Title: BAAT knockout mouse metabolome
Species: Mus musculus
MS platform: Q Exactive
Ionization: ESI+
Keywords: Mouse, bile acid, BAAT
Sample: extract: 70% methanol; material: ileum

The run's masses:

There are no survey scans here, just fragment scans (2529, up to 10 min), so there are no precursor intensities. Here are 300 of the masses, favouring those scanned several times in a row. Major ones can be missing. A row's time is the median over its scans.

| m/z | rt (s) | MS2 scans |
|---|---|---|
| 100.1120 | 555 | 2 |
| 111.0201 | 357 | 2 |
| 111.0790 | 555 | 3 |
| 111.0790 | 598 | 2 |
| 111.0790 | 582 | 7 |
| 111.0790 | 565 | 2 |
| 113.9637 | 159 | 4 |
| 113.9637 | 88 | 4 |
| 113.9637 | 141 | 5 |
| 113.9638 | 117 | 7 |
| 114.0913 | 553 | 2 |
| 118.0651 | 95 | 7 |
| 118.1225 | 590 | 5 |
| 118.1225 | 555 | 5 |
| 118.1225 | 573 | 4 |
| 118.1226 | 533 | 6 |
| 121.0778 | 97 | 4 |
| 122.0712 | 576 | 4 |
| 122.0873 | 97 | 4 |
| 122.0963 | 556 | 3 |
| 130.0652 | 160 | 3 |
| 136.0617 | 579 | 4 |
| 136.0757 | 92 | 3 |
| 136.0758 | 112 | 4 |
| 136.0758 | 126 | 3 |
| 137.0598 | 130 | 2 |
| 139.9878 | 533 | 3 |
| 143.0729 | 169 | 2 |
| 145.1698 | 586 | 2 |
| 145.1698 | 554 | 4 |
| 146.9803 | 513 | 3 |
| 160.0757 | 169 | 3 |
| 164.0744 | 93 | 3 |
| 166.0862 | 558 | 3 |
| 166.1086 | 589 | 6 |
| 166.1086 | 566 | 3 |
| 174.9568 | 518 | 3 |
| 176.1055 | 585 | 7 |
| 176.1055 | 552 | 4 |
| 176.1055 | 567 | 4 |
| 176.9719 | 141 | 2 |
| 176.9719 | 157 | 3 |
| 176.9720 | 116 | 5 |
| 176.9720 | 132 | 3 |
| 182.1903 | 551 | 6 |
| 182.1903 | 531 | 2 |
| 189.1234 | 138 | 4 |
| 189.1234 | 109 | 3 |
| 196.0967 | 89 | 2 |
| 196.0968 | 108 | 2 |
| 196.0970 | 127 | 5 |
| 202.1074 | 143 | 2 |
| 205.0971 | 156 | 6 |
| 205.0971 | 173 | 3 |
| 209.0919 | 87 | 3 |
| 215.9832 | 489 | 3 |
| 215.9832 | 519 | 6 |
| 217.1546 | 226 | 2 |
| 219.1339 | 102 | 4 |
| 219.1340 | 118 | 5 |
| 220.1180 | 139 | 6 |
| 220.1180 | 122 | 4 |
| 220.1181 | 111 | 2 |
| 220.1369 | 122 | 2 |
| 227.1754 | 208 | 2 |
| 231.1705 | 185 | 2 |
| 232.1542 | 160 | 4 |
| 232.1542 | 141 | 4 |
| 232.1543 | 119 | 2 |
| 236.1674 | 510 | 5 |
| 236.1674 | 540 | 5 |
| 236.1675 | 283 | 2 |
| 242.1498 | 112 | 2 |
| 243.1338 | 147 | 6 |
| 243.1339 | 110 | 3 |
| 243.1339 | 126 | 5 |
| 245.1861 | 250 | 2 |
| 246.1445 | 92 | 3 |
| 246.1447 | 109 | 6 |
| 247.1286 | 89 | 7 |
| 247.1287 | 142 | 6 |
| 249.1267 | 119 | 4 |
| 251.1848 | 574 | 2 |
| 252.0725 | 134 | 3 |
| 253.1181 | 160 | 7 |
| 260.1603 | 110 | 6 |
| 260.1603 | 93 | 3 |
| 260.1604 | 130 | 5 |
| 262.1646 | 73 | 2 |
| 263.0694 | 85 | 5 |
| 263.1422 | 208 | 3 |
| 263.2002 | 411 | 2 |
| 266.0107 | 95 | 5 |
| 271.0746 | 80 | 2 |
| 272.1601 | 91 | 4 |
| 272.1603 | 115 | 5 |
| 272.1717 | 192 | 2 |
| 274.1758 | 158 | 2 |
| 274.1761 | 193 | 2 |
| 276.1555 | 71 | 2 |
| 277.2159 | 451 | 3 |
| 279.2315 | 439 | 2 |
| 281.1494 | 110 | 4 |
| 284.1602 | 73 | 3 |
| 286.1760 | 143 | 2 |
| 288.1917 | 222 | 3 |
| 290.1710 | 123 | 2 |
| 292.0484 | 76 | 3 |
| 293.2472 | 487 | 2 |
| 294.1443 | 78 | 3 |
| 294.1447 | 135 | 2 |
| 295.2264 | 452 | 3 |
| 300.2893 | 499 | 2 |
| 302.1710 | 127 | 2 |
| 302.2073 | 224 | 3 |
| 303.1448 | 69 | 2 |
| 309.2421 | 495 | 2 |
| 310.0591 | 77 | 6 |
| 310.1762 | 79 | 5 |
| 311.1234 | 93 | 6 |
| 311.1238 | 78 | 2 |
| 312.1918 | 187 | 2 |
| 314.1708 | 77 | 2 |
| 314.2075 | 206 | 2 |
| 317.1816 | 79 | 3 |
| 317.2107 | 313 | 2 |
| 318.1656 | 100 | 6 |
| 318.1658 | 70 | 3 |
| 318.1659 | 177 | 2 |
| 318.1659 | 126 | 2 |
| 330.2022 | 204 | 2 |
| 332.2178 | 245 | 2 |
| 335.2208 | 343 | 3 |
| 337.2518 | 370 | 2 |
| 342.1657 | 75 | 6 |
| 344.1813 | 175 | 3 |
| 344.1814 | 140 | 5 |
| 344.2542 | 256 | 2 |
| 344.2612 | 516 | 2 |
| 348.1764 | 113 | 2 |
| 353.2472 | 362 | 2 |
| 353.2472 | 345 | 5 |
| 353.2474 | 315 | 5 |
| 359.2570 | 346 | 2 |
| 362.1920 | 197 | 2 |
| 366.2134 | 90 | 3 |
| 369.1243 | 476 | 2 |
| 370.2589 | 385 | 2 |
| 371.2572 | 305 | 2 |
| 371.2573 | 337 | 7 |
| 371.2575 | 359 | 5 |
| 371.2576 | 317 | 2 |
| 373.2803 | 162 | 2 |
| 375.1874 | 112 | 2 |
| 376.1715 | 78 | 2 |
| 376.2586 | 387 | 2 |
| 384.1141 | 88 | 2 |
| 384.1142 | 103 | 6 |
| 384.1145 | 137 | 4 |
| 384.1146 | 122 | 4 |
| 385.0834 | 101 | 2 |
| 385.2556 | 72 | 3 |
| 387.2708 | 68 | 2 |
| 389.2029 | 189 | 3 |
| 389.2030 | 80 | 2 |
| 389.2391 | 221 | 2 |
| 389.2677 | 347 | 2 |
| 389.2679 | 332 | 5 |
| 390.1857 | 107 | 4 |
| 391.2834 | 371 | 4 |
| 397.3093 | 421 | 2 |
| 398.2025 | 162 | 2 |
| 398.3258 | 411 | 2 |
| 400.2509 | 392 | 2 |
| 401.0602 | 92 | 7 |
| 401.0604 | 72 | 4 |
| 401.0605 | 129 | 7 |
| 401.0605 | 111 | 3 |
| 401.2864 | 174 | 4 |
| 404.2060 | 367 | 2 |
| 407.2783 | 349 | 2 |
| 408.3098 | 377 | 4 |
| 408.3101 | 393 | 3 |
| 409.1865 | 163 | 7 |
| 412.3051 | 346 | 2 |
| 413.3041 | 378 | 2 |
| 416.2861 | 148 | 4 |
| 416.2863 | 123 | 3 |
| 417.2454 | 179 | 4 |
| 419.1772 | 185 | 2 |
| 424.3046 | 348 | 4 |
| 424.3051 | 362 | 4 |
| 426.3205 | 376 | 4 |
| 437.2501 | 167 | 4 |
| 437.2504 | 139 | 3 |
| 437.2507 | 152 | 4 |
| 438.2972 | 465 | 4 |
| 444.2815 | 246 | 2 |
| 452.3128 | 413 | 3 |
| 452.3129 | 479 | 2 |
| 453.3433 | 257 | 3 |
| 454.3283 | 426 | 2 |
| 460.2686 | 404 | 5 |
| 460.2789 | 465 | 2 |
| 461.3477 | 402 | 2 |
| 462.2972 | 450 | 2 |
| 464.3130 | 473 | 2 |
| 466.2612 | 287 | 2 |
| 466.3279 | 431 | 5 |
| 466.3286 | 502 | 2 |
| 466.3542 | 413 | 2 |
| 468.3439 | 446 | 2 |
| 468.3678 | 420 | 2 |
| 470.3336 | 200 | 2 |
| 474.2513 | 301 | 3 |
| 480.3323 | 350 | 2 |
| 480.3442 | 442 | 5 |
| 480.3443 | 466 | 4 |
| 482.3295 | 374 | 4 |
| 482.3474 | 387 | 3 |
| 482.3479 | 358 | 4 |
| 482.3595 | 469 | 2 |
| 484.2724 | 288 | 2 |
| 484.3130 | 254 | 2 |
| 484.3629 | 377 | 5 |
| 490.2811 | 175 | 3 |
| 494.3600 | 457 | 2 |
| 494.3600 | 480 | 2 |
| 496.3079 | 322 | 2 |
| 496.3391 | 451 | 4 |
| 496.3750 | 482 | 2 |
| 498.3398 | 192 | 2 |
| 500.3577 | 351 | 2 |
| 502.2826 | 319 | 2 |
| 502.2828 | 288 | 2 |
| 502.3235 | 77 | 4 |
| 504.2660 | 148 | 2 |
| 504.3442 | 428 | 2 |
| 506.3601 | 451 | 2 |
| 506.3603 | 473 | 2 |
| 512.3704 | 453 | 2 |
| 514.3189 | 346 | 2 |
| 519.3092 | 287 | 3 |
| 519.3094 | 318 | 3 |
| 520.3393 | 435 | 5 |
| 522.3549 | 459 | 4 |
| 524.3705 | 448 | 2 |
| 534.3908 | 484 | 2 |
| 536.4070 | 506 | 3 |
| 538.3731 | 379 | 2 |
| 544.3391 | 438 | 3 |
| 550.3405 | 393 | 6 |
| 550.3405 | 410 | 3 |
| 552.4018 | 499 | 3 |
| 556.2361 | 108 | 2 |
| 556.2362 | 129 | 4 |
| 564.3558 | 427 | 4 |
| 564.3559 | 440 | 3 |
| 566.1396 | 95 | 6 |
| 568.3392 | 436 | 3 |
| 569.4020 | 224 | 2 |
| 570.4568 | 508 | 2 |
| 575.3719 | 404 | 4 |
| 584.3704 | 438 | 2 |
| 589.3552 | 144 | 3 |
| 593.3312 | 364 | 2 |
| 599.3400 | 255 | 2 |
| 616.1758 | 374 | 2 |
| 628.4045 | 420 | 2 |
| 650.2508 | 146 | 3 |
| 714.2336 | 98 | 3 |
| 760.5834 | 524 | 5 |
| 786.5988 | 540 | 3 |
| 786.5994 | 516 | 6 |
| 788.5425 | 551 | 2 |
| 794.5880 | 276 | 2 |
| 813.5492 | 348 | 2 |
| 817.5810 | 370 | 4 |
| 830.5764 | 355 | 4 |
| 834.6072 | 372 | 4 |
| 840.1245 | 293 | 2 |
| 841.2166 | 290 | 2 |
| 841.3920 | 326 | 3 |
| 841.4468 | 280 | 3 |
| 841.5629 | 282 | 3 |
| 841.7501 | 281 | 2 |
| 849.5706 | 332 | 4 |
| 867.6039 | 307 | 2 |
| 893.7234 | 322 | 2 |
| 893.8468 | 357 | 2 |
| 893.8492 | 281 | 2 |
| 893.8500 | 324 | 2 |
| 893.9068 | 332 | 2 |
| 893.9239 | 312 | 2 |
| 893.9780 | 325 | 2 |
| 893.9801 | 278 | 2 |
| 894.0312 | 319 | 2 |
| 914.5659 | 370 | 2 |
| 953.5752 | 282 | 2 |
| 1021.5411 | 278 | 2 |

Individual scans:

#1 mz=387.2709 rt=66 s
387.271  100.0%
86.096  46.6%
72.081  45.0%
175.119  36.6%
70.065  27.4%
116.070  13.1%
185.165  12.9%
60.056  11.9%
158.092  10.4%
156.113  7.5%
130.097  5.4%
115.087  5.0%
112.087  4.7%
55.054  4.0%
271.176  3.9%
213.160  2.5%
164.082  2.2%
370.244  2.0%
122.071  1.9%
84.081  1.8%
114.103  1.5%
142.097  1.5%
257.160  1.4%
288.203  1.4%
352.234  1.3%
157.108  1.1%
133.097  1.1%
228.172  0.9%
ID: [M+H]+ of C17H34N6O4; a weak lead is VIR, CCC(C)C(NC(=O)C(N)C(C)C)C(=O)NC(CCCN=C(N)N)C(=O)O or something close to it. Class: Polypeptides.
Peak assignments:
387.271 C17H35N6O4+ (precursor)
370.244 C17H32N5O4+
271.176 C12H23N4O3+
213.160 C11H21N2O2+
185.165 C10H21N2O+
175.119 C6H15N4O2+
164.082 C8H10N3O+
158.092 C6H12N3O2+
156.113 C7H14N3O+
130.097 C5H12N3O+
116.070 C5H10NO2+
115.087 C5H11N2O+
112.087 C5H10N3+
86.096 C5H12N+
72.081 C4H10N+
70.065 C4H8N+
55.054 C4H7+
Candidates for C17H34N6O4 [M+H]+, with the chance of each:
VIR, CCC(C)C(NC(=O)C(N)C(C)C)C(=O)NC(CCCN=C(N)N)C(=O)O: 18%
valylleucylarginine, CC(C)CC(NC(=O)C(N)C(C)C)C(=O)NC(CCCN=C(N)N)C(=O)O: 10%
other: 72%

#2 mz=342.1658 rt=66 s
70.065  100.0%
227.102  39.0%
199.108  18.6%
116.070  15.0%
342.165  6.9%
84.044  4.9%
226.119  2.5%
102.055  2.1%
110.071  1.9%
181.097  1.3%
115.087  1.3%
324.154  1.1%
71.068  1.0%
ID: Likely Pro-Glu-Pro, O=C(O)CCC(NC(=O)C1CCCN1)C(=O)N1CCCC1C(=O)O or a close isomer (C15H23N3O6, [M+H]+).
Peak assignments:
342.165 C15H24N3O6+ (precursor)
227.102 C10H15N2O4+
199.108 C9H15N2O3+
116.070 C5H10NO2+
84.044 C4H6NO+
70.065 C4H8N+

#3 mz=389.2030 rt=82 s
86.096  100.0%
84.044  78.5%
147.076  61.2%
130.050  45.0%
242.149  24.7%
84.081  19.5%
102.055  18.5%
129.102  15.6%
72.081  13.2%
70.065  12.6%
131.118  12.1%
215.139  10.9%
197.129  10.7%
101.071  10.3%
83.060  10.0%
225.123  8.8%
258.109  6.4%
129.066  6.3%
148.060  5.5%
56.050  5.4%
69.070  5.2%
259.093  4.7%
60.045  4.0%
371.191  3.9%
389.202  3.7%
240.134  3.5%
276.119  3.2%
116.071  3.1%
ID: [M+H]+ of C16H28N4O7; a weak lead is Leu-Glu-Gln, CC(C)CC(N)C(=O)NC(CCC(=O)O)C(=O)NC(CCC(N)=O)C(=O)O or something close to it.
Peak assignments:
389.202 C16H29N4O7+ (precursor)
259.093 C10H15N2O6+
258.109 C10H16N3O5+
242.149 C11H20N3O3+
225.123 C11H17N2O3+
215.139 C10H19N2O3+
197.129 C10H17N2O2+
148.060 C5H10NO4+
147.076 C5H11N2O3+
131.118 C6H15N2O+
130.050 C5H8NO3+
129.102 C6H13N2O+
129.066 C5H9N2O2+
102.055 C4H8NO2+
101.071 C4H9N2O+
86.096 C5H12N+
84.081 C5H10N+
84.044 C4H6NO+
83.060 C4H7N2+
72.081 C4H10N+
70.065 C4H8N+
69.070 C5H9+
56.050 C3H6N+
Candidates for C16H28N4O7 [M+H]+, with the chance of each:
Leu-Glu-Gln, CC(C)CC(N)C(=O)NC(CCC(=O)O)C(=O)NC(CCC(N)=O)C(=O)O: 7%
Glu-Ile-Gln, CCC(C)C(NC(=O)C(N)CCC(=O)O)C(=O)NC(CCC(N)=O)C(=O)O: 3%
other: 90%

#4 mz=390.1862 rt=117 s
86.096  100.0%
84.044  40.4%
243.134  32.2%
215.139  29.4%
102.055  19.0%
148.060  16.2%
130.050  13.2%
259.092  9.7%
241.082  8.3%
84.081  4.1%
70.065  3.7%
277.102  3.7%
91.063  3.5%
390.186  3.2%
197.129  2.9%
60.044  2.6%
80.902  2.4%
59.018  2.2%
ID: [M+H]+ of C16H27N3O8; a weak lead is Leu-Glu-Glu, CC(C)CC(N)C(=O)NC(CCC(=O)O)C(=O)NC(CCC(=O)O)C(=O)O or something close to it. Class: Polypeptides.
Peak assignments:
390.186 C16H28N3O8+ (precursor)
259.092 C10H15N2O6+
243.134 C11H19N2O4+
241.082 C10H13N2O5+
215.139 C10H19N2O3+
148.060 C5H10NO4+
130.050 C5H8NO3+
102.055 C4H8NO2+
86.096 C5H12N+
84.081 C5H10N+
84.044 C4H6NO+
Candidates for C16H27N3O8 [M+H]+, with the chance of each:
Leu-Glu-Glu, CC(C)CC(N)C(=O)NC(CCC(=O)O)C(=O)NC(CCC(=O)O)C(=O)O: 40%
Ile-Glu-Glu, CCC(C)C(N)C(=O)NC(CCC(=O)O)C(=O)NC(CCC(=O)O)C(=O)O: 6%
other: 54%

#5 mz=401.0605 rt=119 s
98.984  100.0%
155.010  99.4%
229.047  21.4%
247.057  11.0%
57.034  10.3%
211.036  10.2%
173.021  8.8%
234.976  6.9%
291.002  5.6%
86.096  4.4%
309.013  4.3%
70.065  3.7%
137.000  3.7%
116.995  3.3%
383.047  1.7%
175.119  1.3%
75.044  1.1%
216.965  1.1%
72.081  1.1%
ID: [M+H]+ of C9H22O13P2; best candidate, uncertain: bis(glycerophospho)glycerol, O=P(O)(OCC(O)CO)OCC(O)COP(=O)(O)OCC(O)CO.
Peak assignments:
309.013 C6H15O10P2+
291.002 C6H13O9P2+
247.057 C6H16O8P+
234.976 C3H9O8P2+
229.047 C6H14O7P+
211.036 C6H12O6P+
173.021 C3H10O6P+
155.010 C3H8O5P+
98.984 H4O4P+
57.034 C3H5O+
Candidates for C9H22O13P2 [M+H]+, with the chance of each:
bis(glycerophospho)glycerol, O=P(O)(OCC(O)CO)OCC(O)COP(=O)(O)OCC(O)CO: 63%
O=P(O)(OCC(O)CO)OP(=O)(OCC(O)CO)OCC(O)CO: 8%
other: 29%

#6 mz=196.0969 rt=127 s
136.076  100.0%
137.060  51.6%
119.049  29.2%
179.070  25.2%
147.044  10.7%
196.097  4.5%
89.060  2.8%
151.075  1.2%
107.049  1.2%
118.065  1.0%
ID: Neutral formula C10H13NO3 ([M+H]+); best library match Tyrosine methyl ester, SMILES C(N)(Cc1ccc(O)cc1)C(=O)OC.
Peak assignments:
196.097 C10H14NO3+ (precursor)
179.070 C10H11O3+
151.075 C9H11O2+
147.044 C9H7O2+
137.060 C8H9O2+
136.076 C8H10NO+ tyrosine immonium
119.049 C8H7O+

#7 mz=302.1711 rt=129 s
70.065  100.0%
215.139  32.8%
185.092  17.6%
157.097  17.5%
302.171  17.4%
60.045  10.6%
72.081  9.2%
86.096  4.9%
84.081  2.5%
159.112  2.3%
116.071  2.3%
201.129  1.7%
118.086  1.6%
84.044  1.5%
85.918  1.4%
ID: Likely Ser-Pro-Val, CC(C)C(NC(=O)C1CCCN1C(=O)C(N)CO)C(=O)O or a close isomer (C13H23N3O5, [M+H]+).
Peak assignments:
302.171 C13H24N3O5+ (precursor)
215.139 C10H19N2O3+
185.092 C8H13N2O3+
157.097 C7H13N2O2+
86.096 C5H12N+
72.081 C4H10N+
70.065 C4H8N+
60.045 C2H6NO+

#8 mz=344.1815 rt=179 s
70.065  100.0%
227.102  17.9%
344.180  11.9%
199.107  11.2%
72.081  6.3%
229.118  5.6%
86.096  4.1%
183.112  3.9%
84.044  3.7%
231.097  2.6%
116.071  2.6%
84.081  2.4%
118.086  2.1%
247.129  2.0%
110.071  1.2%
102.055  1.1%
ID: Likely Pro-Glu-Val, CC(C)C(NC(=O)C(CCC(=O)O)NC(=O)C1CCCN1)C(=O)O or a close isomer (C15H25N3O6, [M+H]+).
Peak assignments:
344.180 C15H26N3O6+ (precursor)
229.118 C10H17N2O4+
227.102 C10H15N2O4+
199.107 C9H15N2O3+
86.096 C5H12N+
72.081 C4H10N+
70.065 C4H8N+

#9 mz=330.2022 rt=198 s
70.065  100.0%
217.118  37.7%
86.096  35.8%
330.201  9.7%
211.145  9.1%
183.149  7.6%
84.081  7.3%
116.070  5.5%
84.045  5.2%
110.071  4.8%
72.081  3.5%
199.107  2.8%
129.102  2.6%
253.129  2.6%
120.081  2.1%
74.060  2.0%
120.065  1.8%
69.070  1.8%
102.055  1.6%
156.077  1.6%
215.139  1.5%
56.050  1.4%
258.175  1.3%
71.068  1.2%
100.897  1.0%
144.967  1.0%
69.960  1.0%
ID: [M+H]+ of C15H27N3O5; a weak lead is Ile-Pro-Thr, CCC(C)C(N)C(=O)N1CCCC1C(=O)NC(C(=O)O)C(C)O or something close to it.
Peak assignments:
330.201 C15H28N3O5+ (precursor)
217.118 C9H17N2O4+
211.145 C11H19N2O2+
183.149 C10H19N2O+
116.070 C5H10NO2+
110.071 C5H8N3+
86.096 C5H12N+
84.081 C5H10N+
84.045 C4H6NO+
70.065 C4H8N+

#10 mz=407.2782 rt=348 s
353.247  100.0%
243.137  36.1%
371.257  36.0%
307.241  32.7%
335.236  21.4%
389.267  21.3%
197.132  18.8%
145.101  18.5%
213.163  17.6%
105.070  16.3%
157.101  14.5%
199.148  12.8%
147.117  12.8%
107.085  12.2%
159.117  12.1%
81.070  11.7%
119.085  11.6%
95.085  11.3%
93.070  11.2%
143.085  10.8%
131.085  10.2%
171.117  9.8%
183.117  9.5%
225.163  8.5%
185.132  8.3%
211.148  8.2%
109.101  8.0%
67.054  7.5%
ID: Putatively 3-alpha-7-beta-12-keto (C24H38O5, [M+H]+): CC(CCC(=O)O)C1CCC2C3C(O)CC4CC(O)CCC4(C)C3CC(=O)C12C.
Peak assignments:
389.267 C24H37O4+
371.257 C24H35O3+
353.247 C24H33O2+
335.236 C24H31O+
307.241 C23H31+
213.163 C16H21+
211.148 C16H19+
199.148 C15H19+
197.132 C15H17+
185.132 C14H17+
183.117 C14H15+
171.117 C13H15+
159.117 C12H15+
157.101 C12H13+
147.117 C11H15+
145.101 C11H13+
143.085 C11H11+
131.085 C10H11+
119.085 C9H11+
109.101 C8H13+
107.085 C8H11+
105.070 C8H9+
95.085 C7H11+
93.070 C7H9+
81.070 C6H9+

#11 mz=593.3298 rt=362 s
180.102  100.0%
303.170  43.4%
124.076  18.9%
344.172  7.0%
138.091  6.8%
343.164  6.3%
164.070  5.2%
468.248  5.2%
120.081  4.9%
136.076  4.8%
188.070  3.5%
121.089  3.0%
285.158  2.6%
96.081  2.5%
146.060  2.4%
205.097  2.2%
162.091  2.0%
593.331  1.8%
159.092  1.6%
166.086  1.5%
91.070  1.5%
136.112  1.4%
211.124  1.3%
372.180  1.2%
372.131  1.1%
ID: Likely Urobilinogen, CCC1=C(C)C(Cc2[nH]c(Cc3[nH]c(CC4NC(=O)C(C)=C4CC)c(C)c3CCC(=O)O)c(CCC(=O)O)c2C)NC1=O (C33H44N4O6, [M+H]+). Class: Tetrapyrroles and derivatives.
Peak assignments:
593.331 C33H45N4O6+ (precursor)
468.248 C26H34N3O5+
343.164 C19H23N2O4+
303.170 C17H23N2O3+
180.102 C10H14NO2+
164.070 C9H10NO2+
138.091 C8H12NO+
136.076 C8H10NO+
124.076 C7H10NO+
120.081 C8H10N+
Candidates for C33H44N4O6 [M+H]+, with the chance of each:
Urobilinogen, CCC1=C(C)C(Cc2[nH]c(Cc3[nH]c(CC4NC(=O)C(C)=C4CC)c(C)c3CCC(=O)O)c(CCC(=O)O)c2C)NC1=O: 71%
CCC1=C(C)C(Cc2[nH]c(Cc3[nH]c(CC4NC(=O)C(CC)=C4C)c(C)c3CCC(=O)O)c(CCC(=O)O)c2C)NC1=O: 6%
other: 23%

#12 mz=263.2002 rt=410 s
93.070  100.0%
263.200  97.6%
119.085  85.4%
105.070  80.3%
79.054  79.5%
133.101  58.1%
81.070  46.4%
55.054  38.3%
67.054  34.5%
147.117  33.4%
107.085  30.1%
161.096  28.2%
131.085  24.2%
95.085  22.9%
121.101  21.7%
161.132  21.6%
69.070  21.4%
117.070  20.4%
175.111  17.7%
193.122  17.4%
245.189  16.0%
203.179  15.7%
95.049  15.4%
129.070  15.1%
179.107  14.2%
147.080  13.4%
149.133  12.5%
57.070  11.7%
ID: A weak lead: FA 17:3;O, C17H28O3, [M+H-H2O]+.
Peak assignments:
263.200 C17H27O2+ (precursor)
245.189 C17H25O+
203.179 C15H23+
193.122 C12H17O2+
179.107 C11H15O2+
175.111 C12H15O+
161.132 C12H17+
161.096 C11H13O+
149.133 C11H17+
147.117 C11H15+
147.080 C10H11O+
133.101 C10H13+
131.085 C10H11+
129.070 C10H9+
121.101 C9H13+
119.085 C9H11+
117.070 C9H9+
107.085 C8H11+
105.070 C8H9+
95.085 C7H11+
95.049 C6H7O+
93.070 C7H9+
81.070 C6H9+
79.054 C6H7+
69.070 C5H9+
67.054 C5H7+
57.070 C4H9+
55.054 C4H7+

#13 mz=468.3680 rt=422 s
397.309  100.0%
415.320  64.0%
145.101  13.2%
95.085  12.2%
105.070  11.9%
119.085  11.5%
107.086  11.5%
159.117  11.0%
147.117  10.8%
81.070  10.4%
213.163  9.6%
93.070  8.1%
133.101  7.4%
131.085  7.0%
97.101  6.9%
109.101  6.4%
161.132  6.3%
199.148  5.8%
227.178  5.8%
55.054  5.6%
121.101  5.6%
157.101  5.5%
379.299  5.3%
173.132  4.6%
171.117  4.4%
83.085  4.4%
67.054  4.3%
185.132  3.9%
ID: trihydroxycholestanoic acid, C27H46O5, [M+NH4]+, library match (level 2). SMILES CC(CCCC(C)C1CCC2C3C(O)CC4CC(O)CCC4(C)C3CC(O)C12C)C(=O)O.
Peak assignments:
415.320 C27H43O3+
397.309 C27H41O2+
379.299 C27H39O+
227.178 C17H23+
213.163 C16H21+
199.148 C15H19+
185.132 C14H17+
173.132 C13H17+
171.117 C13H15+
161.132 C12H17+
159.117 C12H15+
157.101 C12H13+
147.117 C11H15+
145.101 C11H13+
133.101 C10H13+
131.085 C10H11+
121.101 C9H13+
119.085 C9H11+
109.101 C8H13+
107.086 C8H11+
105.070 C8H9+
97.101 C7H13+
95.085 C7H11+
93.070 C7H9+
81.070 C6H9+

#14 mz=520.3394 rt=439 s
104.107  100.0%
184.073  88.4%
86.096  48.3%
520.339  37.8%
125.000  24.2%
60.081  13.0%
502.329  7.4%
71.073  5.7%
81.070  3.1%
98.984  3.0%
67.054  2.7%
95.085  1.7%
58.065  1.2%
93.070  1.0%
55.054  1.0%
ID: Level 3: LPC 18:2 | C26H50NO7P | [M+H]+.
Peak assignments:
520.339 C26H51NO7P+ (precursor)
502.329 C26H49NO6P+
184.073 C5H15NO4P+
125.000 C2H6O4P+
104.107 C5H14NO+
86.096 C5H12N+
60.081 C3H10N+

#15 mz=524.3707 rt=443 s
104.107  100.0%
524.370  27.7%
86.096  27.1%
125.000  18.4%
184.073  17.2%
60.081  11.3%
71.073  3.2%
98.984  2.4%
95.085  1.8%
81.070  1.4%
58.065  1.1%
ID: [M]+ of LPC 18:0, C26H55NO7P; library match, given at the level the spectrum supports.
Peak assignments:
524.370 C26H55NO7P+ (precursor)
184.073 C5H15NO4P+
125.000 C2H6O4P+
104.107 C5H14NO+
86.096 C5H12N+
60.081 C3H10N+

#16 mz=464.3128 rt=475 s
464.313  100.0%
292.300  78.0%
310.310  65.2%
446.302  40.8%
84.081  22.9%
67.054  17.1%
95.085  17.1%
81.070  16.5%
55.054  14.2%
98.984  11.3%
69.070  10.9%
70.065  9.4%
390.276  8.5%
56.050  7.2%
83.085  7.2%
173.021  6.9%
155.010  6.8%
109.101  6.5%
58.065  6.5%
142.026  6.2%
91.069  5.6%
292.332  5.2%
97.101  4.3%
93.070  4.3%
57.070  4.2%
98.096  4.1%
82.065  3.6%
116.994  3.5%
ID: [M+H]+ of C23H46NO6P. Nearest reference: LPE O-18:2; the fit is partial.
Peak assignments:
464.313 C23H47NO6P+ (precursor)
446.302 C23H45NO5P+
390.276 C20H41NO4P+
310.310 C20H40NO+
292.300 C20H38N+
155.010 C3H8O5P+
142.026 C2H9NO4P+
109.101 C8H13+
98.984 H4O4P+
97.101 C7H13+
95.085 C7H11+
93.070 C7H9+
84.081 C5H10N+
83.085 C6H11+
82.065 C5H8N+
81.070 C6H9+
70.065 C4H8N+

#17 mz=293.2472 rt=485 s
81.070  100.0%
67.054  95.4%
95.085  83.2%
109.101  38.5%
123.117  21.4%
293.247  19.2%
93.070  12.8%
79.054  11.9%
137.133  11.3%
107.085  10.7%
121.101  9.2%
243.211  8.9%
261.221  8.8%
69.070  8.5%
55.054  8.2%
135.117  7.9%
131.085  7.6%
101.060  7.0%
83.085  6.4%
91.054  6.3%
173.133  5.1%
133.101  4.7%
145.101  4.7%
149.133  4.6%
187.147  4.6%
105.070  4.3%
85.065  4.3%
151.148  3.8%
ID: A weak lead: FA 18:3 methyl ester, C19H32O2, [M+H]+.
Peak assignments:
293.247 C19H33O2+ (precursor)
261.221 C18H29O+
243.211 C18H27+
149.133 C11H17+
145.101 C11H13+
137.133 C10H17+
135.117 C10H15+
133.101 C10H13+
131.085 C10H11+
123.117 C9H15+
121.101 C9H13+
109.101 C8H13+
107.085 C8H11+
105.070 C8H9+
101.060 C5H9O2+
95.085 C7H11+
93.070 C7H9+
91.054 C7H7+
85.065 C5H9O+
83.085 C6H11+
81.070 C6H9+
79.054 C6H7+
69.070 C5H9+
67.054 C5H7+
55.054 C4H7+

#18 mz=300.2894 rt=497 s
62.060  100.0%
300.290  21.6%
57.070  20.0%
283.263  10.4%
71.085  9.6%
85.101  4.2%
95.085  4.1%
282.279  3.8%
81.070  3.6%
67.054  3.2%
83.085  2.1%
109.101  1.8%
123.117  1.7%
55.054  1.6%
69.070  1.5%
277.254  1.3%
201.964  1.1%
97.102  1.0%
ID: Putatively Palmitoylethanolamide (C18H37NO2, [M+H]+): CCCCCCCCCCCCCCCC(=O)NCCO In shorthand, NAE 16:0. Chain isomers are possible.
Peak assignments:
300.290 C18H38NO2+ (precursor)
283.263 C18H35O2+
282.279 C18H36NO+
123.117 C9H15+
109.101 C8H13+
97.102 C7H13+
95.085 C7H11+
85.101 C6H13+
83.085 C6H11+
81.070 C6H9+
71.085 C5H11+
69.070 C5H9+
67.054 C5H7+
62.060 C2H8NO+
57.070 C4H9+
55.054 C4H7+

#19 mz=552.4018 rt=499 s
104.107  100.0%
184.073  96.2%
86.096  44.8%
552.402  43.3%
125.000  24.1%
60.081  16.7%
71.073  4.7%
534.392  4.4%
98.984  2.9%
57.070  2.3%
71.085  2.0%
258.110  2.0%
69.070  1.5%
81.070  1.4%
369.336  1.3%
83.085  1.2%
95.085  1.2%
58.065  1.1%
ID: Fragments are those of a lysophosphatidylcholine. Mass fits LPC 20:0, C28H58NO7P, as [M+H]+.
Peak assignments:
552.402 C28H59NO7P+ (precursor)
534.392 C28H57NO6P+
184.073 C5H15NO4P+
125.000 C2H6O4P+
104.107 C5H14NO+
86.096 C5H12N+
60.081 C3H10N+

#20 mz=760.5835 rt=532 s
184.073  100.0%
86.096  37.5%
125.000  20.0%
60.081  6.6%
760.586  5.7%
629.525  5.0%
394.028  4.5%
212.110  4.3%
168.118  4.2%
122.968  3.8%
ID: Lipid: PC 34:1 (C42H82NO8P, [M+H]+).
Peak assignments:
760.586 C42H83NO8P+ (precursor)
629.525 C37H74O5P+
184.073 C5H15NO4P+
125.000 C2H6O4P+
86.096 C5H12N+
60.081 C3H10N+

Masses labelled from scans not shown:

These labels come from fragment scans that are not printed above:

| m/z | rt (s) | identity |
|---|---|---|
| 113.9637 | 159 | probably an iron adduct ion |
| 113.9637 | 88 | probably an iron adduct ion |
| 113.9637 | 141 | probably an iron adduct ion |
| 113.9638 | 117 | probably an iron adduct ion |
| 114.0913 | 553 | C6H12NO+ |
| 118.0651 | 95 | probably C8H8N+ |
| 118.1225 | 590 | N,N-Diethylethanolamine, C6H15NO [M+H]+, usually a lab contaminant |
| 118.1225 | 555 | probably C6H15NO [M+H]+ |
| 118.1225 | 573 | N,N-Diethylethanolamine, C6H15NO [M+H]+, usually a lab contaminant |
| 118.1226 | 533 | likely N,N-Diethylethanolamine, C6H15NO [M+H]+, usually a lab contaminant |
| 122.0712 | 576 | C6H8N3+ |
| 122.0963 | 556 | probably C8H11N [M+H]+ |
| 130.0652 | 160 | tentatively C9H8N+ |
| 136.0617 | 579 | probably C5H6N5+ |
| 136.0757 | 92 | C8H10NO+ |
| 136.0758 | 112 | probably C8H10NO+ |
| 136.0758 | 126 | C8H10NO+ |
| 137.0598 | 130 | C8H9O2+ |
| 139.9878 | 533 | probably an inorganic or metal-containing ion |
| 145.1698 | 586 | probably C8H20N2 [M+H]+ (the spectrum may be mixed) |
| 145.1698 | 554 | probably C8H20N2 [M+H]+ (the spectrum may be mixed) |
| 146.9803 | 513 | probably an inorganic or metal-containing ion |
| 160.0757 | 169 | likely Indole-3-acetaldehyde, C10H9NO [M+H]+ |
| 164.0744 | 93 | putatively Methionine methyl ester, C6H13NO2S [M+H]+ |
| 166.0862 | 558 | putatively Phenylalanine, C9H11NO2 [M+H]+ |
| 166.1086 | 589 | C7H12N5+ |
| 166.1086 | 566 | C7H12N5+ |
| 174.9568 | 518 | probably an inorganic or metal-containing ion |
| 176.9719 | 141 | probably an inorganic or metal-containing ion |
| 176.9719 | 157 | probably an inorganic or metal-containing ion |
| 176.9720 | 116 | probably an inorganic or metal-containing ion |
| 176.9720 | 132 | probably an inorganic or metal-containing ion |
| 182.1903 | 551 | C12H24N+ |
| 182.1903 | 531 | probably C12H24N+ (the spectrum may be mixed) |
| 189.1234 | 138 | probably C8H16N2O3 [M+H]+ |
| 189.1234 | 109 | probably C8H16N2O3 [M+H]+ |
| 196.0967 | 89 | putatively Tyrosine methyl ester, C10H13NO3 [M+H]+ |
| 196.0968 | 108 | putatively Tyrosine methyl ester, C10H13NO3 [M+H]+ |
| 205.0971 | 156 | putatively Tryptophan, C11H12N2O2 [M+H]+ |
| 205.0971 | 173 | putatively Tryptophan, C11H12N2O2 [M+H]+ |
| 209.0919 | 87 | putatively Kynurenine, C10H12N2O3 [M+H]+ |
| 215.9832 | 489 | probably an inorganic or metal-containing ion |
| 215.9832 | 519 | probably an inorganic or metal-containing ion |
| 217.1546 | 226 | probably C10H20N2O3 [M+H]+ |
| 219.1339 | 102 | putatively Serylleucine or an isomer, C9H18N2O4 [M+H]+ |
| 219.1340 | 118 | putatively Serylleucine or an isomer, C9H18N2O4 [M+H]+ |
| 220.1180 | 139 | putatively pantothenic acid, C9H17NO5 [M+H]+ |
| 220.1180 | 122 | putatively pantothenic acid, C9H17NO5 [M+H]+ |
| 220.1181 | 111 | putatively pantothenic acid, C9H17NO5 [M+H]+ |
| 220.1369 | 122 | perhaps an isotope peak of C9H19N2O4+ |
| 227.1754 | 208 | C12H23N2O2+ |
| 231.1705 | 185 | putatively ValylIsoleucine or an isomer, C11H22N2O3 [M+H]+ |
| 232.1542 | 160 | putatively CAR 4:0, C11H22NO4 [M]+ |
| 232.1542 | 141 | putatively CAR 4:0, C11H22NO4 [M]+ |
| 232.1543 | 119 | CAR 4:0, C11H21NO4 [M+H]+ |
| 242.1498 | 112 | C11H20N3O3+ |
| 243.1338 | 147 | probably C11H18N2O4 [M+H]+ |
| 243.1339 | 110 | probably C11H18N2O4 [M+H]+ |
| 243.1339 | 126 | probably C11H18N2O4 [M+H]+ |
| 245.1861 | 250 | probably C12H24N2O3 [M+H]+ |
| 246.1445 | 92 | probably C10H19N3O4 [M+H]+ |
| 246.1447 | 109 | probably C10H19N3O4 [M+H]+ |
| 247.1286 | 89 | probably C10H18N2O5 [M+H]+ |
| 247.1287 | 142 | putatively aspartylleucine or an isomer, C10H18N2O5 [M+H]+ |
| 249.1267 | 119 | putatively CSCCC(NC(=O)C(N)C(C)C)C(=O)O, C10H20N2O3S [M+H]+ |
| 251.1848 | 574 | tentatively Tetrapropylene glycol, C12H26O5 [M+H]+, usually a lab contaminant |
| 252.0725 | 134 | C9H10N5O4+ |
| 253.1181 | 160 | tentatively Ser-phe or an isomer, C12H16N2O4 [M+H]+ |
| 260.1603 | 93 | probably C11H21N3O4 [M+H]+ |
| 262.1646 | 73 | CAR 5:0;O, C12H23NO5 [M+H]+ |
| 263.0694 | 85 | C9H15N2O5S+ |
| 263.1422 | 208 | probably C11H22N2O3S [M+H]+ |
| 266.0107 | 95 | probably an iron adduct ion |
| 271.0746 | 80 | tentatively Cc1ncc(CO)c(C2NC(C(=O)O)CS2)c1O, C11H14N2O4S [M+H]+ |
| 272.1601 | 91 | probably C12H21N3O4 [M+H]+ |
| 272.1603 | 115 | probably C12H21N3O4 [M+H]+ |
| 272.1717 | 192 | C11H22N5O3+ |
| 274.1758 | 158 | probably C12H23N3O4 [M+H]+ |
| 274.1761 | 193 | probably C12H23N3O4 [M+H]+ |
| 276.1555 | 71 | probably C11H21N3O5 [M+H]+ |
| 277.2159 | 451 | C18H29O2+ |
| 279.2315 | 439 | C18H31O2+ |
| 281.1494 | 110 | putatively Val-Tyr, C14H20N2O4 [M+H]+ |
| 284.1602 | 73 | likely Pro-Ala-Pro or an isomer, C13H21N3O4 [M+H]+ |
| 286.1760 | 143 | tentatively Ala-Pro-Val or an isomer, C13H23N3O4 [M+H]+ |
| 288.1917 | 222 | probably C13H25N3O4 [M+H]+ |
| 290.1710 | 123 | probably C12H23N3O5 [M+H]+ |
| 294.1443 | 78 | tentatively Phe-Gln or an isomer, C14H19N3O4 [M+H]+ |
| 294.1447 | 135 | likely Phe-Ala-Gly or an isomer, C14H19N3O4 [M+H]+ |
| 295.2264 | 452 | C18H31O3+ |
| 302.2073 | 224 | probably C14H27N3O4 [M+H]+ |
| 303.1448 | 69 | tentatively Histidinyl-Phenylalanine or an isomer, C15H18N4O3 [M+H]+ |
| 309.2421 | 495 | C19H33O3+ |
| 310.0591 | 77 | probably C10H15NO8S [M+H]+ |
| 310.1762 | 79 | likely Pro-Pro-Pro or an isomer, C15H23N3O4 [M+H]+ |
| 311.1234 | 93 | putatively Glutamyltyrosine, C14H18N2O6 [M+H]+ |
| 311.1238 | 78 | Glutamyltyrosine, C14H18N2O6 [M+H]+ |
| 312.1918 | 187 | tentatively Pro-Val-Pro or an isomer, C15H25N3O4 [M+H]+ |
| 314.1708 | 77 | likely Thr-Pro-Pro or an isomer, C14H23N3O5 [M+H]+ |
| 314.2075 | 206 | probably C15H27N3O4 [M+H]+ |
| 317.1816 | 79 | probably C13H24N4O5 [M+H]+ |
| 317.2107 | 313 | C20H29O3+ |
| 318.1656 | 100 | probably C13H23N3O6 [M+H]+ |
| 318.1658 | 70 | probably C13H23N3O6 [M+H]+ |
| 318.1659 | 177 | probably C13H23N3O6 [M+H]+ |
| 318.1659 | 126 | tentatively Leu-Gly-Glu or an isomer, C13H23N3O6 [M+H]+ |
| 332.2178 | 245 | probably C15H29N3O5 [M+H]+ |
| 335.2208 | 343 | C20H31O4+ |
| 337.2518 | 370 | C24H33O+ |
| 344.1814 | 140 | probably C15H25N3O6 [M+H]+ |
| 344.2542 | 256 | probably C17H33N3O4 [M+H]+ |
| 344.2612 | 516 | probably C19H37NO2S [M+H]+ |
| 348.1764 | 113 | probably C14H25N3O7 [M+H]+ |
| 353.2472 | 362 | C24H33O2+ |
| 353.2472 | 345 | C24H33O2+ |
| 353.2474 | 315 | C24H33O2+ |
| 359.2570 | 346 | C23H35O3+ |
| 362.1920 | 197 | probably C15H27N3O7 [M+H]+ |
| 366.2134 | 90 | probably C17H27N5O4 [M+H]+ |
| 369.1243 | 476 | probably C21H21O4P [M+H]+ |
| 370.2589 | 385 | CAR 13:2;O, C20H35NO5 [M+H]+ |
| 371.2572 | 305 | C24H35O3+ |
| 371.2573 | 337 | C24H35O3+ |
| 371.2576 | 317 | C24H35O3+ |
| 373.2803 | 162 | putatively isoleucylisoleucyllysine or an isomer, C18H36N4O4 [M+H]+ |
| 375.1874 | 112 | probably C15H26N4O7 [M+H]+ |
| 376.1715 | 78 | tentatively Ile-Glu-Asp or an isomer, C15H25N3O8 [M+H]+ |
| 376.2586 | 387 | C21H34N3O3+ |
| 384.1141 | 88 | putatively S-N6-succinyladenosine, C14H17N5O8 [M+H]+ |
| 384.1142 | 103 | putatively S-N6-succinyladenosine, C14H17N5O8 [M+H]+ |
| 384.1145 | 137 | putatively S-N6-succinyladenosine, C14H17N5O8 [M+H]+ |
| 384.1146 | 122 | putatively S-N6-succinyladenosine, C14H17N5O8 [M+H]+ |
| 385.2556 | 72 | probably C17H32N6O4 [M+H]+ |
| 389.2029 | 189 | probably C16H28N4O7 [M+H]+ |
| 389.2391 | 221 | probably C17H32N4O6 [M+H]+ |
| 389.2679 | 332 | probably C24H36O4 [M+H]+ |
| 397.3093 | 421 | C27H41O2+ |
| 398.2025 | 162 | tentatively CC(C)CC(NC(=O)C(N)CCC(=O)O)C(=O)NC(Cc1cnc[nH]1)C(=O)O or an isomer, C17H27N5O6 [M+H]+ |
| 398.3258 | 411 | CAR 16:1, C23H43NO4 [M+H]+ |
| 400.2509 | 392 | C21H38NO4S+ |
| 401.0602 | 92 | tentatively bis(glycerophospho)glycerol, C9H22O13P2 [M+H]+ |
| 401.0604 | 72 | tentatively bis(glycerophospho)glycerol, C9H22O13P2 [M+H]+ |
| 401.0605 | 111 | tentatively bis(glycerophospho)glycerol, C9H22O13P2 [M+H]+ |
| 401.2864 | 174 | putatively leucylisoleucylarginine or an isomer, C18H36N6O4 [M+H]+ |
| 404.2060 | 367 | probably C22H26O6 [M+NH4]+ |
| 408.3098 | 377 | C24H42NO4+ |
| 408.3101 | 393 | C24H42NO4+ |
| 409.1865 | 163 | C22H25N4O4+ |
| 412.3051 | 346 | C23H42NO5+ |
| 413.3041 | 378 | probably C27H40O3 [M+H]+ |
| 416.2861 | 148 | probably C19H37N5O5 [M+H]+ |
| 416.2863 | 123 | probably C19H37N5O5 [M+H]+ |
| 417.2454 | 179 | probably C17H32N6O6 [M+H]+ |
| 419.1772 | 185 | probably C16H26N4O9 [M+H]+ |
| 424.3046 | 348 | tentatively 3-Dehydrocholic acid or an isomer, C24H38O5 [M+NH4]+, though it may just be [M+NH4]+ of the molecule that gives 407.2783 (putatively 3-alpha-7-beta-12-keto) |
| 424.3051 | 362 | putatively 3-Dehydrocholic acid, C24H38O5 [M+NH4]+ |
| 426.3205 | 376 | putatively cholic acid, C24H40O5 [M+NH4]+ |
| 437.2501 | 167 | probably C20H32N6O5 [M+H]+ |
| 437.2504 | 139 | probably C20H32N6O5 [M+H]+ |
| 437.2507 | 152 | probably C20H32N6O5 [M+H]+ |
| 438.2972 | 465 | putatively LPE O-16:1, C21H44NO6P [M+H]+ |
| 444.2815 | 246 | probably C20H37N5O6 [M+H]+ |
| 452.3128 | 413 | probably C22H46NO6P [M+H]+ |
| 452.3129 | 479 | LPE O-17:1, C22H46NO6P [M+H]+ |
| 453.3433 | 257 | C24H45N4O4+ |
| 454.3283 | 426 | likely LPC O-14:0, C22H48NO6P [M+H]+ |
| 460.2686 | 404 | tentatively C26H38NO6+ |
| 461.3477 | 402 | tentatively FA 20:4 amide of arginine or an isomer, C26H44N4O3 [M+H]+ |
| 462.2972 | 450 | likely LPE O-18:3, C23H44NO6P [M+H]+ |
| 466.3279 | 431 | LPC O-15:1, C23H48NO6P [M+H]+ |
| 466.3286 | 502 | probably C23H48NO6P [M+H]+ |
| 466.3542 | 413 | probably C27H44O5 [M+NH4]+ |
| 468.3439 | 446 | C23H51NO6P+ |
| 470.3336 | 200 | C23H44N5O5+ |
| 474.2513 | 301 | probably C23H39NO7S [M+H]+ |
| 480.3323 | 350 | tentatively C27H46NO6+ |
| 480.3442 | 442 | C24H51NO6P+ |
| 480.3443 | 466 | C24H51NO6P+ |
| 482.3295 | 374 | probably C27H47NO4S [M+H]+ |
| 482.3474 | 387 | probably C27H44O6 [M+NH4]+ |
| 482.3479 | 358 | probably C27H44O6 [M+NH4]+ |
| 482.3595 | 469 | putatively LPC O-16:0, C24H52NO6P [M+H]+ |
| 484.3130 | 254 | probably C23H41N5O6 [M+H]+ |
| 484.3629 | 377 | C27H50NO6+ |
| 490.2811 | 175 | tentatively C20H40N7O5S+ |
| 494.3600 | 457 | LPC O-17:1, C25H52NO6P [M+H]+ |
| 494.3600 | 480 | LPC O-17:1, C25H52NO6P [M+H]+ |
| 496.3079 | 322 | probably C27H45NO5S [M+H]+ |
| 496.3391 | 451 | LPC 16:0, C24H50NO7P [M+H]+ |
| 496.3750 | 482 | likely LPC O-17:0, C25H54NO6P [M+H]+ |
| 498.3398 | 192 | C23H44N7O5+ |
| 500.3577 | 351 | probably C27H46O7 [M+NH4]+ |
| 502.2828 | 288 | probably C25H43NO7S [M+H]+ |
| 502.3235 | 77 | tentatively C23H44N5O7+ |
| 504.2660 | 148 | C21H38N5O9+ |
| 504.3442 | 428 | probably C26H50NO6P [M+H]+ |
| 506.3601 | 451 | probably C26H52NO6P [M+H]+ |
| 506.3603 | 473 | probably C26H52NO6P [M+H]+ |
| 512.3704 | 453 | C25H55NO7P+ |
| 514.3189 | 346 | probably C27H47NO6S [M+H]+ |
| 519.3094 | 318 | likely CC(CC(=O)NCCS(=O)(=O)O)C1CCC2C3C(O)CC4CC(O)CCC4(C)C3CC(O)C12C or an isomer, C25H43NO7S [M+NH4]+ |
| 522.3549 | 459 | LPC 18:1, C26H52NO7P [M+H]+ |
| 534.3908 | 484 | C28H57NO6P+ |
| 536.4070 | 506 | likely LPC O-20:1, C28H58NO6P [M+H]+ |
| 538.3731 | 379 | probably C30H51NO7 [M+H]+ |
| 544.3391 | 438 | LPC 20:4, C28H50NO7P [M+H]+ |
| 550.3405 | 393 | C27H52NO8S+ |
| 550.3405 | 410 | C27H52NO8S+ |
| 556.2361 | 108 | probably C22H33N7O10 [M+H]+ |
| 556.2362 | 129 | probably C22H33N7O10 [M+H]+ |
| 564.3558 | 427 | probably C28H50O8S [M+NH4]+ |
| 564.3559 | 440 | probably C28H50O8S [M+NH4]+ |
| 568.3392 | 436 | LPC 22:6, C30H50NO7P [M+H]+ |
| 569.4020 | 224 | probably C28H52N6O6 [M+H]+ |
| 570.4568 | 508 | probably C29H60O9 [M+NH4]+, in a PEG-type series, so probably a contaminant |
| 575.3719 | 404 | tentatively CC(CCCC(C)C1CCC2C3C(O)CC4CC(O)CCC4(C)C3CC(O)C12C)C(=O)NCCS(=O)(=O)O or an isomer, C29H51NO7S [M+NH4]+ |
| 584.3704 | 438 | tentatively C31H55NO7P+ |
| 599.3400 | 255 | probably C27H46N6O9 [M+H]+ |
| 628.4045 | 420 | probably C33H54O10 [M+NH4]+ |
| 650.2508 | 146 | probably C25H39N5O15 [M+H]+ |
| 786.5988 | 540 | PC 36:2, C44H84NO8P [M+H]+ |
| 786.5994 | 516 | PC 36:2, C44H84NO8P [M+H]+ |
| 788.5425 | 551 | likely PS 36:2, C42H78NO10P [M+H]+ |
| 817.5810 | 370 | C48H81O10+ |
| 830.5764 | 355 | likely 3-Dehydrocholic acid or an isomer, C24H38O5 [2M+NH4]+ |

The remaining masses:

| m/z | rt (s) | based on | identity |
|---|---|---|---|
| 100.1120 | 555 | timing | probably [M+H-H2O]+ of the molecule that gives 118.1225 (C6H15NO) |
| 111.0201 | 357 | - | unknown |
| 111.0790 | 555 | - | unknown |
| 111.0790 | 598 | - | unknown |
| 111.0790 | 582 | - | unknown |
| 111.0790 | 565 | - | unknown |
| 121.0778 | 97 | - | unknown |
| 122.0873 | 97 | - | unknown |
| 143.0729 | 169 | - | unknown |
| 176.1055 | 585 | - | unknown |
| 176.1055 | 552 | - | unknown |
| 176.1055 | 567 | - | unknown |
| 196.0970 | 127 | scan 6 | putatively Tyrosine methyl ester, C10H13NO3 [M+H]+ |
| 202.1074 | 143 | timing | probably [M+H-H2O]+ of the molecule that gives 220.1180 (putatively pantothenic acid) |
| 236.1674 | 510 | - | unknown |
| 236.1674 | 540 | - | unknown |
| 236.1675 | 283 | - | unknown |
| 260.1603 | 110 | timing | probably [M+NH4]+ of the molecule that gives 243.1339 (C11H18N2O4) |
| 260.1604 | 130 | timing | probably [M+NH4]+ of the molecule that gives 243.1339 (C11H18N2O4) |
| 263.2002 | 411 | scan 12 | tentatively FA 17:3;O, C17H28O3 [M+H-H2O]+ |
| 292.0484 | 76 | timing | probably [M+H-H2O]+ of the molecule that gives 310.0591 (C10H15NO8S) |
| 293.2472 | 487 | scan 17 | tentatively FA 18:3 methyl ester, C19H32O2 [M+H]+ |
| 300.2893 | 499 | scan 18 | putatively Palmitoylethanolamide or an isomer, C18H37NO2 [M+H]+ |
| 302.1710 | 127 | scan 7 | likely Ser-Pro-Val or an isomer, C13H23N3O5 [M+H]+ |
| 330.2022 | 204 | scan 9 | tentatively Ile-Pro-Thr or an isomer, C15H27N3O5 [M+H]+ |
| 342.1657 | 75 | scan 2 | likely Pro-Glu-Pro or an isomer, C15H23N3O6 [M+H]+ |
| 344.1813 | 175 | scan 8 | likely Pro-Glu-Val or an isomer, C15H25N3O6 [M+H]+ |
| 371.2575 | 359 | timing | probably [M+H-2H2O]+ of the molecule that gives 424.3051 (putatively 3-Dehydrocholic acid) |
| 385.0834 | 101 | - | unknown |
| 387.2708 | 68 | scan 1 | tentatively VIR or an isomer, C17H34N6O4 [M+H]+ |
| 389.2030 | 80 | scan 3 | tentatively Leu-Glu-Gln or an isomer, C16H28N4O7 [M+H]+ |
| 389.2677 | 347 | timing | probably [M+H-H2O]+ of the molecule that gives 407.2783 (putatively 3-alpha-7-beta-12-keto) |
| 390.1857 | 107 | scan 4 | tentatively Leu-Glu-Glu or an isomer, C16H27N3O8 [M+H]+ |
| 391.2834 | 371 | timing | probably [M+H-H2O]+ of the molecule that gives 426.3205 (putatively cholic acid) |
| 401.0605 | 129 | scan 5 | tentatively bis(glycerophospho)glycerol, C9H22O13P2 [M+H]+ |
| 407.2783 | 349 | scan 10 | putatively 3-alpha-7-beta-12-keto, C24H38O5 [M+H]+ |
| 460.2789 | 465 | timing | probably [M+Na]+ of the molecule that gives 438.2972 (putatively LPE O-16:1) |
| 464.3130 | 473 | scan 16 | tentatively LPE O-18:2 or an isomer, C23H46NO6P [M+H]+ |
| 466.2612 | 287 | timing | probably [M+H-2H2O]+ of the molecule that gives 502.2828 (C25H43NO7S) |
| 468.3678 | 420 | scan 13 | putatively trihydroxycholestanoic acid, C27H46O5 [M+NH4]+ |
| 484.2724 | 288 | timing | probably [M+H-H2O]+ of the molecule that gives 502.2828 (C25H43NO7S) |
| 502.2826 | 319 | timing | probably [M+H]+ of the molecule that gives 519.3094 (C25H43NO7S) |
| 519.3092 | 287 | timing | probably [M+NH4]+ of the molecule that gives 502.2828 (C25H43NO7S) |
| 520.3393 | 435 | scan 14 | LPC 18:2, C26H50NO7P [M+H]+ |
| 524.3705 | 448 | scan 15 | putatively LPC 18:0, C26H55NO7P [M]+ |
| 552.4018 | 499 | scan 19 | LPC 20:0, C28H58NO7P [M+H]+ |
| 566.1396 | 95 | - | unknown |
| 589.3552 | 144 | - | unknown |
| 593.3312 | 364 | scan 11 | likely Urobilinogen, C33H44N4O6 [M+H]+ |
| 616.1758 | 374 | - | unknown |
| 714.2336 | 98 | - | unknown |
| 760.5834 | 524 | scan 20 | PC 34:1, C42H82NO8P [M+H]+ |
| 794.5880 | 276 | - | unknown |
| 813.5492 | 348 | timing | probably [2M+H]+ of the molecule that gives 407.2783 (putatively 3-alpha-7-beta-12-keto) |
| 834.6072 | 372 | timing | probably [2M+NH4]+ of the molecule that gives 426.3205 (putatively cholic acid) |
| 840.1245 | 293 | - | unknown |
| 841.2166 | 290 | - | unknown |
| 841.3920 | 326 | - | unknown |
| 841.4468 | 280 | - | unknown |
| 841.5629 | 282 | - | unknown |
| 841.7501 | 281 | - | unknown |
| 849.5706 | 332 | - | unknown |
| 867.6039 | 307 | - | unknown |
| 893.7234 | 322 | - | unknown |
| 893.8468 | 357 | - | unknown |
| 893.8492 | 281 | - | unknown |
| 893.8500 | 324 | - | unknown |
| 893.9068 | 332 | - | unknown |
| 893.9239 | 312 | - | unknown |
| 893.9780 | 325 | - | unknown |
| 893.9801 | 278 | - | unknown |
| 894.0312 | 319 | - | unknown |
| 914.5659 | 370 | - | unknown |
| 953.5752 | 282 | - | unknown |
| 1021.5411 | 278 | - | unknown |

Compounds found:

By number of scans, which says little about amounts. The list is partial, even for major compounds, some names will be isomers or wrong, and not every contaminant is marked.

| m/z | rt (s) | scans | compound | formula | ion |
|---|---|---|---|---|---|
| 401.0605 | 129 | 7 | tentatively bis(glycerophospho)glycerol | C9H22O13P2 | [M+H]+ |
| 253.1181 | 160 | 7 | tentatively Ser-phe or an isomer | C12H16N2O4 | [M+H]+ |
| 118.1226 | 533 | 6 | likely N,N-Diethylethanolamine, usually a lab contaminant | C6H15NO | [M+H]+ |
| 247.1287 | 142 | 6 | putatively aspartylleucine or an isomer | C10H18N2O5 | [M+H]+ |
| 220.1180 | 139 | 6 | putatively pantothenic acid | C9H17NO5 | [M+H]+ |
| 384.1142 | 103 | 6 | putatively S-N6-succinyladenosine | C14H17N5O8 | [M+H]+ |
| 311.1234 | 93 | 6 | putatively Glutamyltyrosine | C14H18N2O6 | [M+H]+ |
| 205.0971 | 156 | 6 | putatively Tryptophan | C11H12N2O2 | [M+H]+ |
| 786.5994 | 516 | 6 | PC 36:2 | C44H84NO8P | [M+H]+ |
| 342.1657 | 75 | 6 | likely Pro-Glu-Pro or an isomer | C15H23N3O6 | [M+H]+ |
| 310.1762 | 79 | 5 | likely Pro-Pro-Pro or an isomer | C15H23N3O4 | [M+H]+ |
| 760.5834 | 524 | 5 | PC 34:1 | C42H82NO8P | [M+H]+ |
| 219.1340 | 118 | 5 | putatively Serylleucine or an isomer | C9H18N2O4 | [M+H]+ |
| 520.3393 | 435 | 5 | LPC 18:2 | C26H50NO7P | [M+H]+ |
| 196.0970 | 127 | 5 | putatively Tyrosine methyl ester | C10H13NO3 | [M+H]+ |
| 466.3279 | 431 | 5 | LPC O-15:1 | C23H48NO6P | [M+H]+ |
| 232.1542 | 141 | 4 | putatively CAR 4:0 | C11H22NO4 | [M]+ |
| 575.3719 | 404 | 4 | tentatively CC(CCCC(C)C1CCC2C3C(O)CC4CC(O)CCC4(C)C3CC(O)C12C)C(=O)NCCS(=O)(=O)O or an isomer | C29H51NO7S | [M+NH4]+ |
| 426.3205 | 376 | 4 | putatively cholic acid | C24H40O5 | [M+NH4]+ |
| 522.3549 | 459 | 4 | LPC 18:1 | C26H52NO7P | [M+H]+ |
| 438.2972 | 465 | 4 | putatively LPE O-16:1 | C21H44NO6P | [M+H]+ |
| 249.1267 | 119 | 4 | putatively CSCCC(NC(=O)C(N)C(C)C)C(=O)O | C10H20N2O3S | [M+H]+ |
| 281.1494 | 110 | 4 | putatively Val-Tyr | C14H20N2O4 | [M+H]+ |
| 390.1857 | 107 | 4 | tentatively Leu-Glu-Glu or an isomer | C16H27N3O8 | [M+H]+ |
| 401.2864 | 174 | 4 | putatively leucylisoleucylarginine or an isomer | C18H36N6O4 | [M+H]+ |
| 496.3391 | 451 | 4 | LPC 16:0 | C24H50NO7P | [M+H]+ |
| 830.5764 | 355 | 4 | likely 3-Dehydrocholic acid or an isomer | C24H38O5 | [2M+NH4]+ |
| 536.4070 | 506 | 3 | likely LPC O-20:1 | C28H58NO6P | [M+H]+ |
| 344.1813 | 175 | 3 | likely Pro-Glu-Val or an isomer | C15H25N3O6 | [M+H]+ |
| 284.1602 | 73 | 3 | likely Pro-Ala-Pro or an isomer | C13H21N3O4 | [M+H]+ |
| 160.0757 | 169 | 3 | likely Indole-3-acetaldehyde | C10H9NO | [M+H]+ |
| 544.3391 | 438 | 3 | LPC 20:4 | C28H50NO7P | [M+H]+ |
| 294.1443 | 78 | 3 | tentatively Phe-Gln or an isomer | C14H19N3O4 | [M+H]+ |
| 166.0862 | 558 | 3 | putatively Phenylalanine | C9H11NO2 | [M+H]+ |
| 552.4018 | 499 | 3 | LPC 20:0 | C28H58NO7P | [M+H]+ |
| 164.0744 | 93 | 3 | putatively Methionine methyl ester | C6H13NO2S | [M+H]+ |
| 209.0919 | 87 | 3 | putatively Kynurenine | C10H12N2O3 | [M+H]+ |
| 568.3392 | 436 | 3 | LPC 22:6 | C30H50NO7P | [M+H]+ |
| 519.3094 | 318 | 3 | likely CC(CC(=O)NCCS(=O)(=O)O)C1CCC2C3C(O)CC4CC(O)CCC4(C)C3CC(O)C12C or an isomer | C25H43NO7S | [M+NH4]+ |
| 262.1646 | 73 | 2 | CAR 5:0;O | C12H23NO5 | [M+H]+ |
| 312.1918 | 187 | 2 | tentatively Pro-Val-Pro or an isomer | C15H25N3O4 | [M+H]+ |
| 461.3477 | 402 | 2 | tentatively FA 20:4 amide of arginine or an isomer | C26H44N4O3 | [M+H]+ |
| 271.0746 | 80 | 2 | tentatively Cc1ncc(CO)c(C2NC(C(=O)O)CS2)c1O | C11H14N2O4S | [M+H]+ |
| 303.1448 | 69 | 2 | tentatively Histidinyl-Phenylalanine or an isomer | C15H18N4O3 | [M+H]+ |
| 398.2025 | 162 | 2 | tentatively CC(C)CC(NC(=O)C(N)CCC(=O)O)C(=O)NC(Cc1cnc[nH]1)C(=O)O or an isomer | C17H27N5O6 | [M+H]+ |
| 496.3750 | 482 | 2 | likely LPC O-17:0 | C25H54NO6P | [M+H]+ |
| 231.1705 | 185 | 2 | putatively ValylIsoleucine or an isomer | C11H22N2O3 | [M+H]+ |
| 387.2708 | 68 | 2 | tentatively VIR or an isomer | C17H34N6O4 | [M+H]+ |
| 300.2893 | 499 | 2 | putatively Palmitoylethanolamide or an isomer | C18H37NO2 | [M+H]+ |
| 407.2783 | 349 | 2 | putatively 3-alpha-7-beta-12-keto | C24H38O5 | [M+H]+ |
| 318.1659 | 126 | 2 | tentatively Leu-Gly-Glu or an isomer | C13H23N3O6 | [M+H]+ |
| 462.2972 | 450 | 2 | likely LPE O-18:3 | C23H44NO6P | [M+H]+ |
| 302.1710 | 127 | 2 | likely Ser-Pro-Val or an isomer | C13H23N3O5 | [M+H]+ |
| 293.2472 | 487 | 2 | tentatively FA 18:3 methyl ester | C19H32O2 | [M+H]+ |
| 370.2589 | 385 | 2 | CAR 13:2;O | C20H35NO5 | [M+H]+ |
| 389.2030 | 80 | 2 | tentatively Leu-Glu-Gln or an isomer | C16H28N4O7 | [M+H]+ |
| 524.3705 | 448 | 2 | putatively LPC 18:0 | C26H55NO7P | [M]+ |
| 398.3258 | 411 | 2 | CAR 16:1 | C23H43NO4 | [M+H]+ |
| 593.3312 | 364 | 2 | likely Urobilinogen | C33H44N4O6 | [M+H]+ |
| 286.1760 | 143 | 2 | tentatively Ala-Pro-Val or an isomer | C13H23N3O4 | [M+H]+ |
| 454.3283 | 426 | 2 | likely LPC O-14:0 | C22H48NO6P | [M+H]+ |
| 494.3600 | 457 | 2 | LPC O-17:1 | C25H52NO6P | [M+H]+ |
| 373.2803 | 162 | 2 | putatively isoleucylisoleucyllysine or an isomer | C18H36N4O4 | [M+H]+ |
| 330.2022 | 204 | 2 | tentatively Ile-Pro-Thr or an isomer | C15H27N3O5 | [M+H]+ |
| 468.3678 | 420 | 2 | putatively trihydroxycholestanoic acid | C27H46O5 | [M+NH4]+ |
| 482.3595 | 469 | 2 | putatively LPC O-16:0 | C24H52NO6P | [M+H]+ |
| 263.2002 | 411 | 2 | tentatively FA 17:3;O | C17H28O3 | [M+H-H2O]+ |
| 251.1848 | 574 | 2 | tentatively Tetrapropylene glycol, usually a lab contaminant | C12H26O5 | [M+H]+ |
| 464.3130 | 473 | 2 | tentatively LPE O-18:2 or an isomer | C23H46NO6P | [M+H]+ |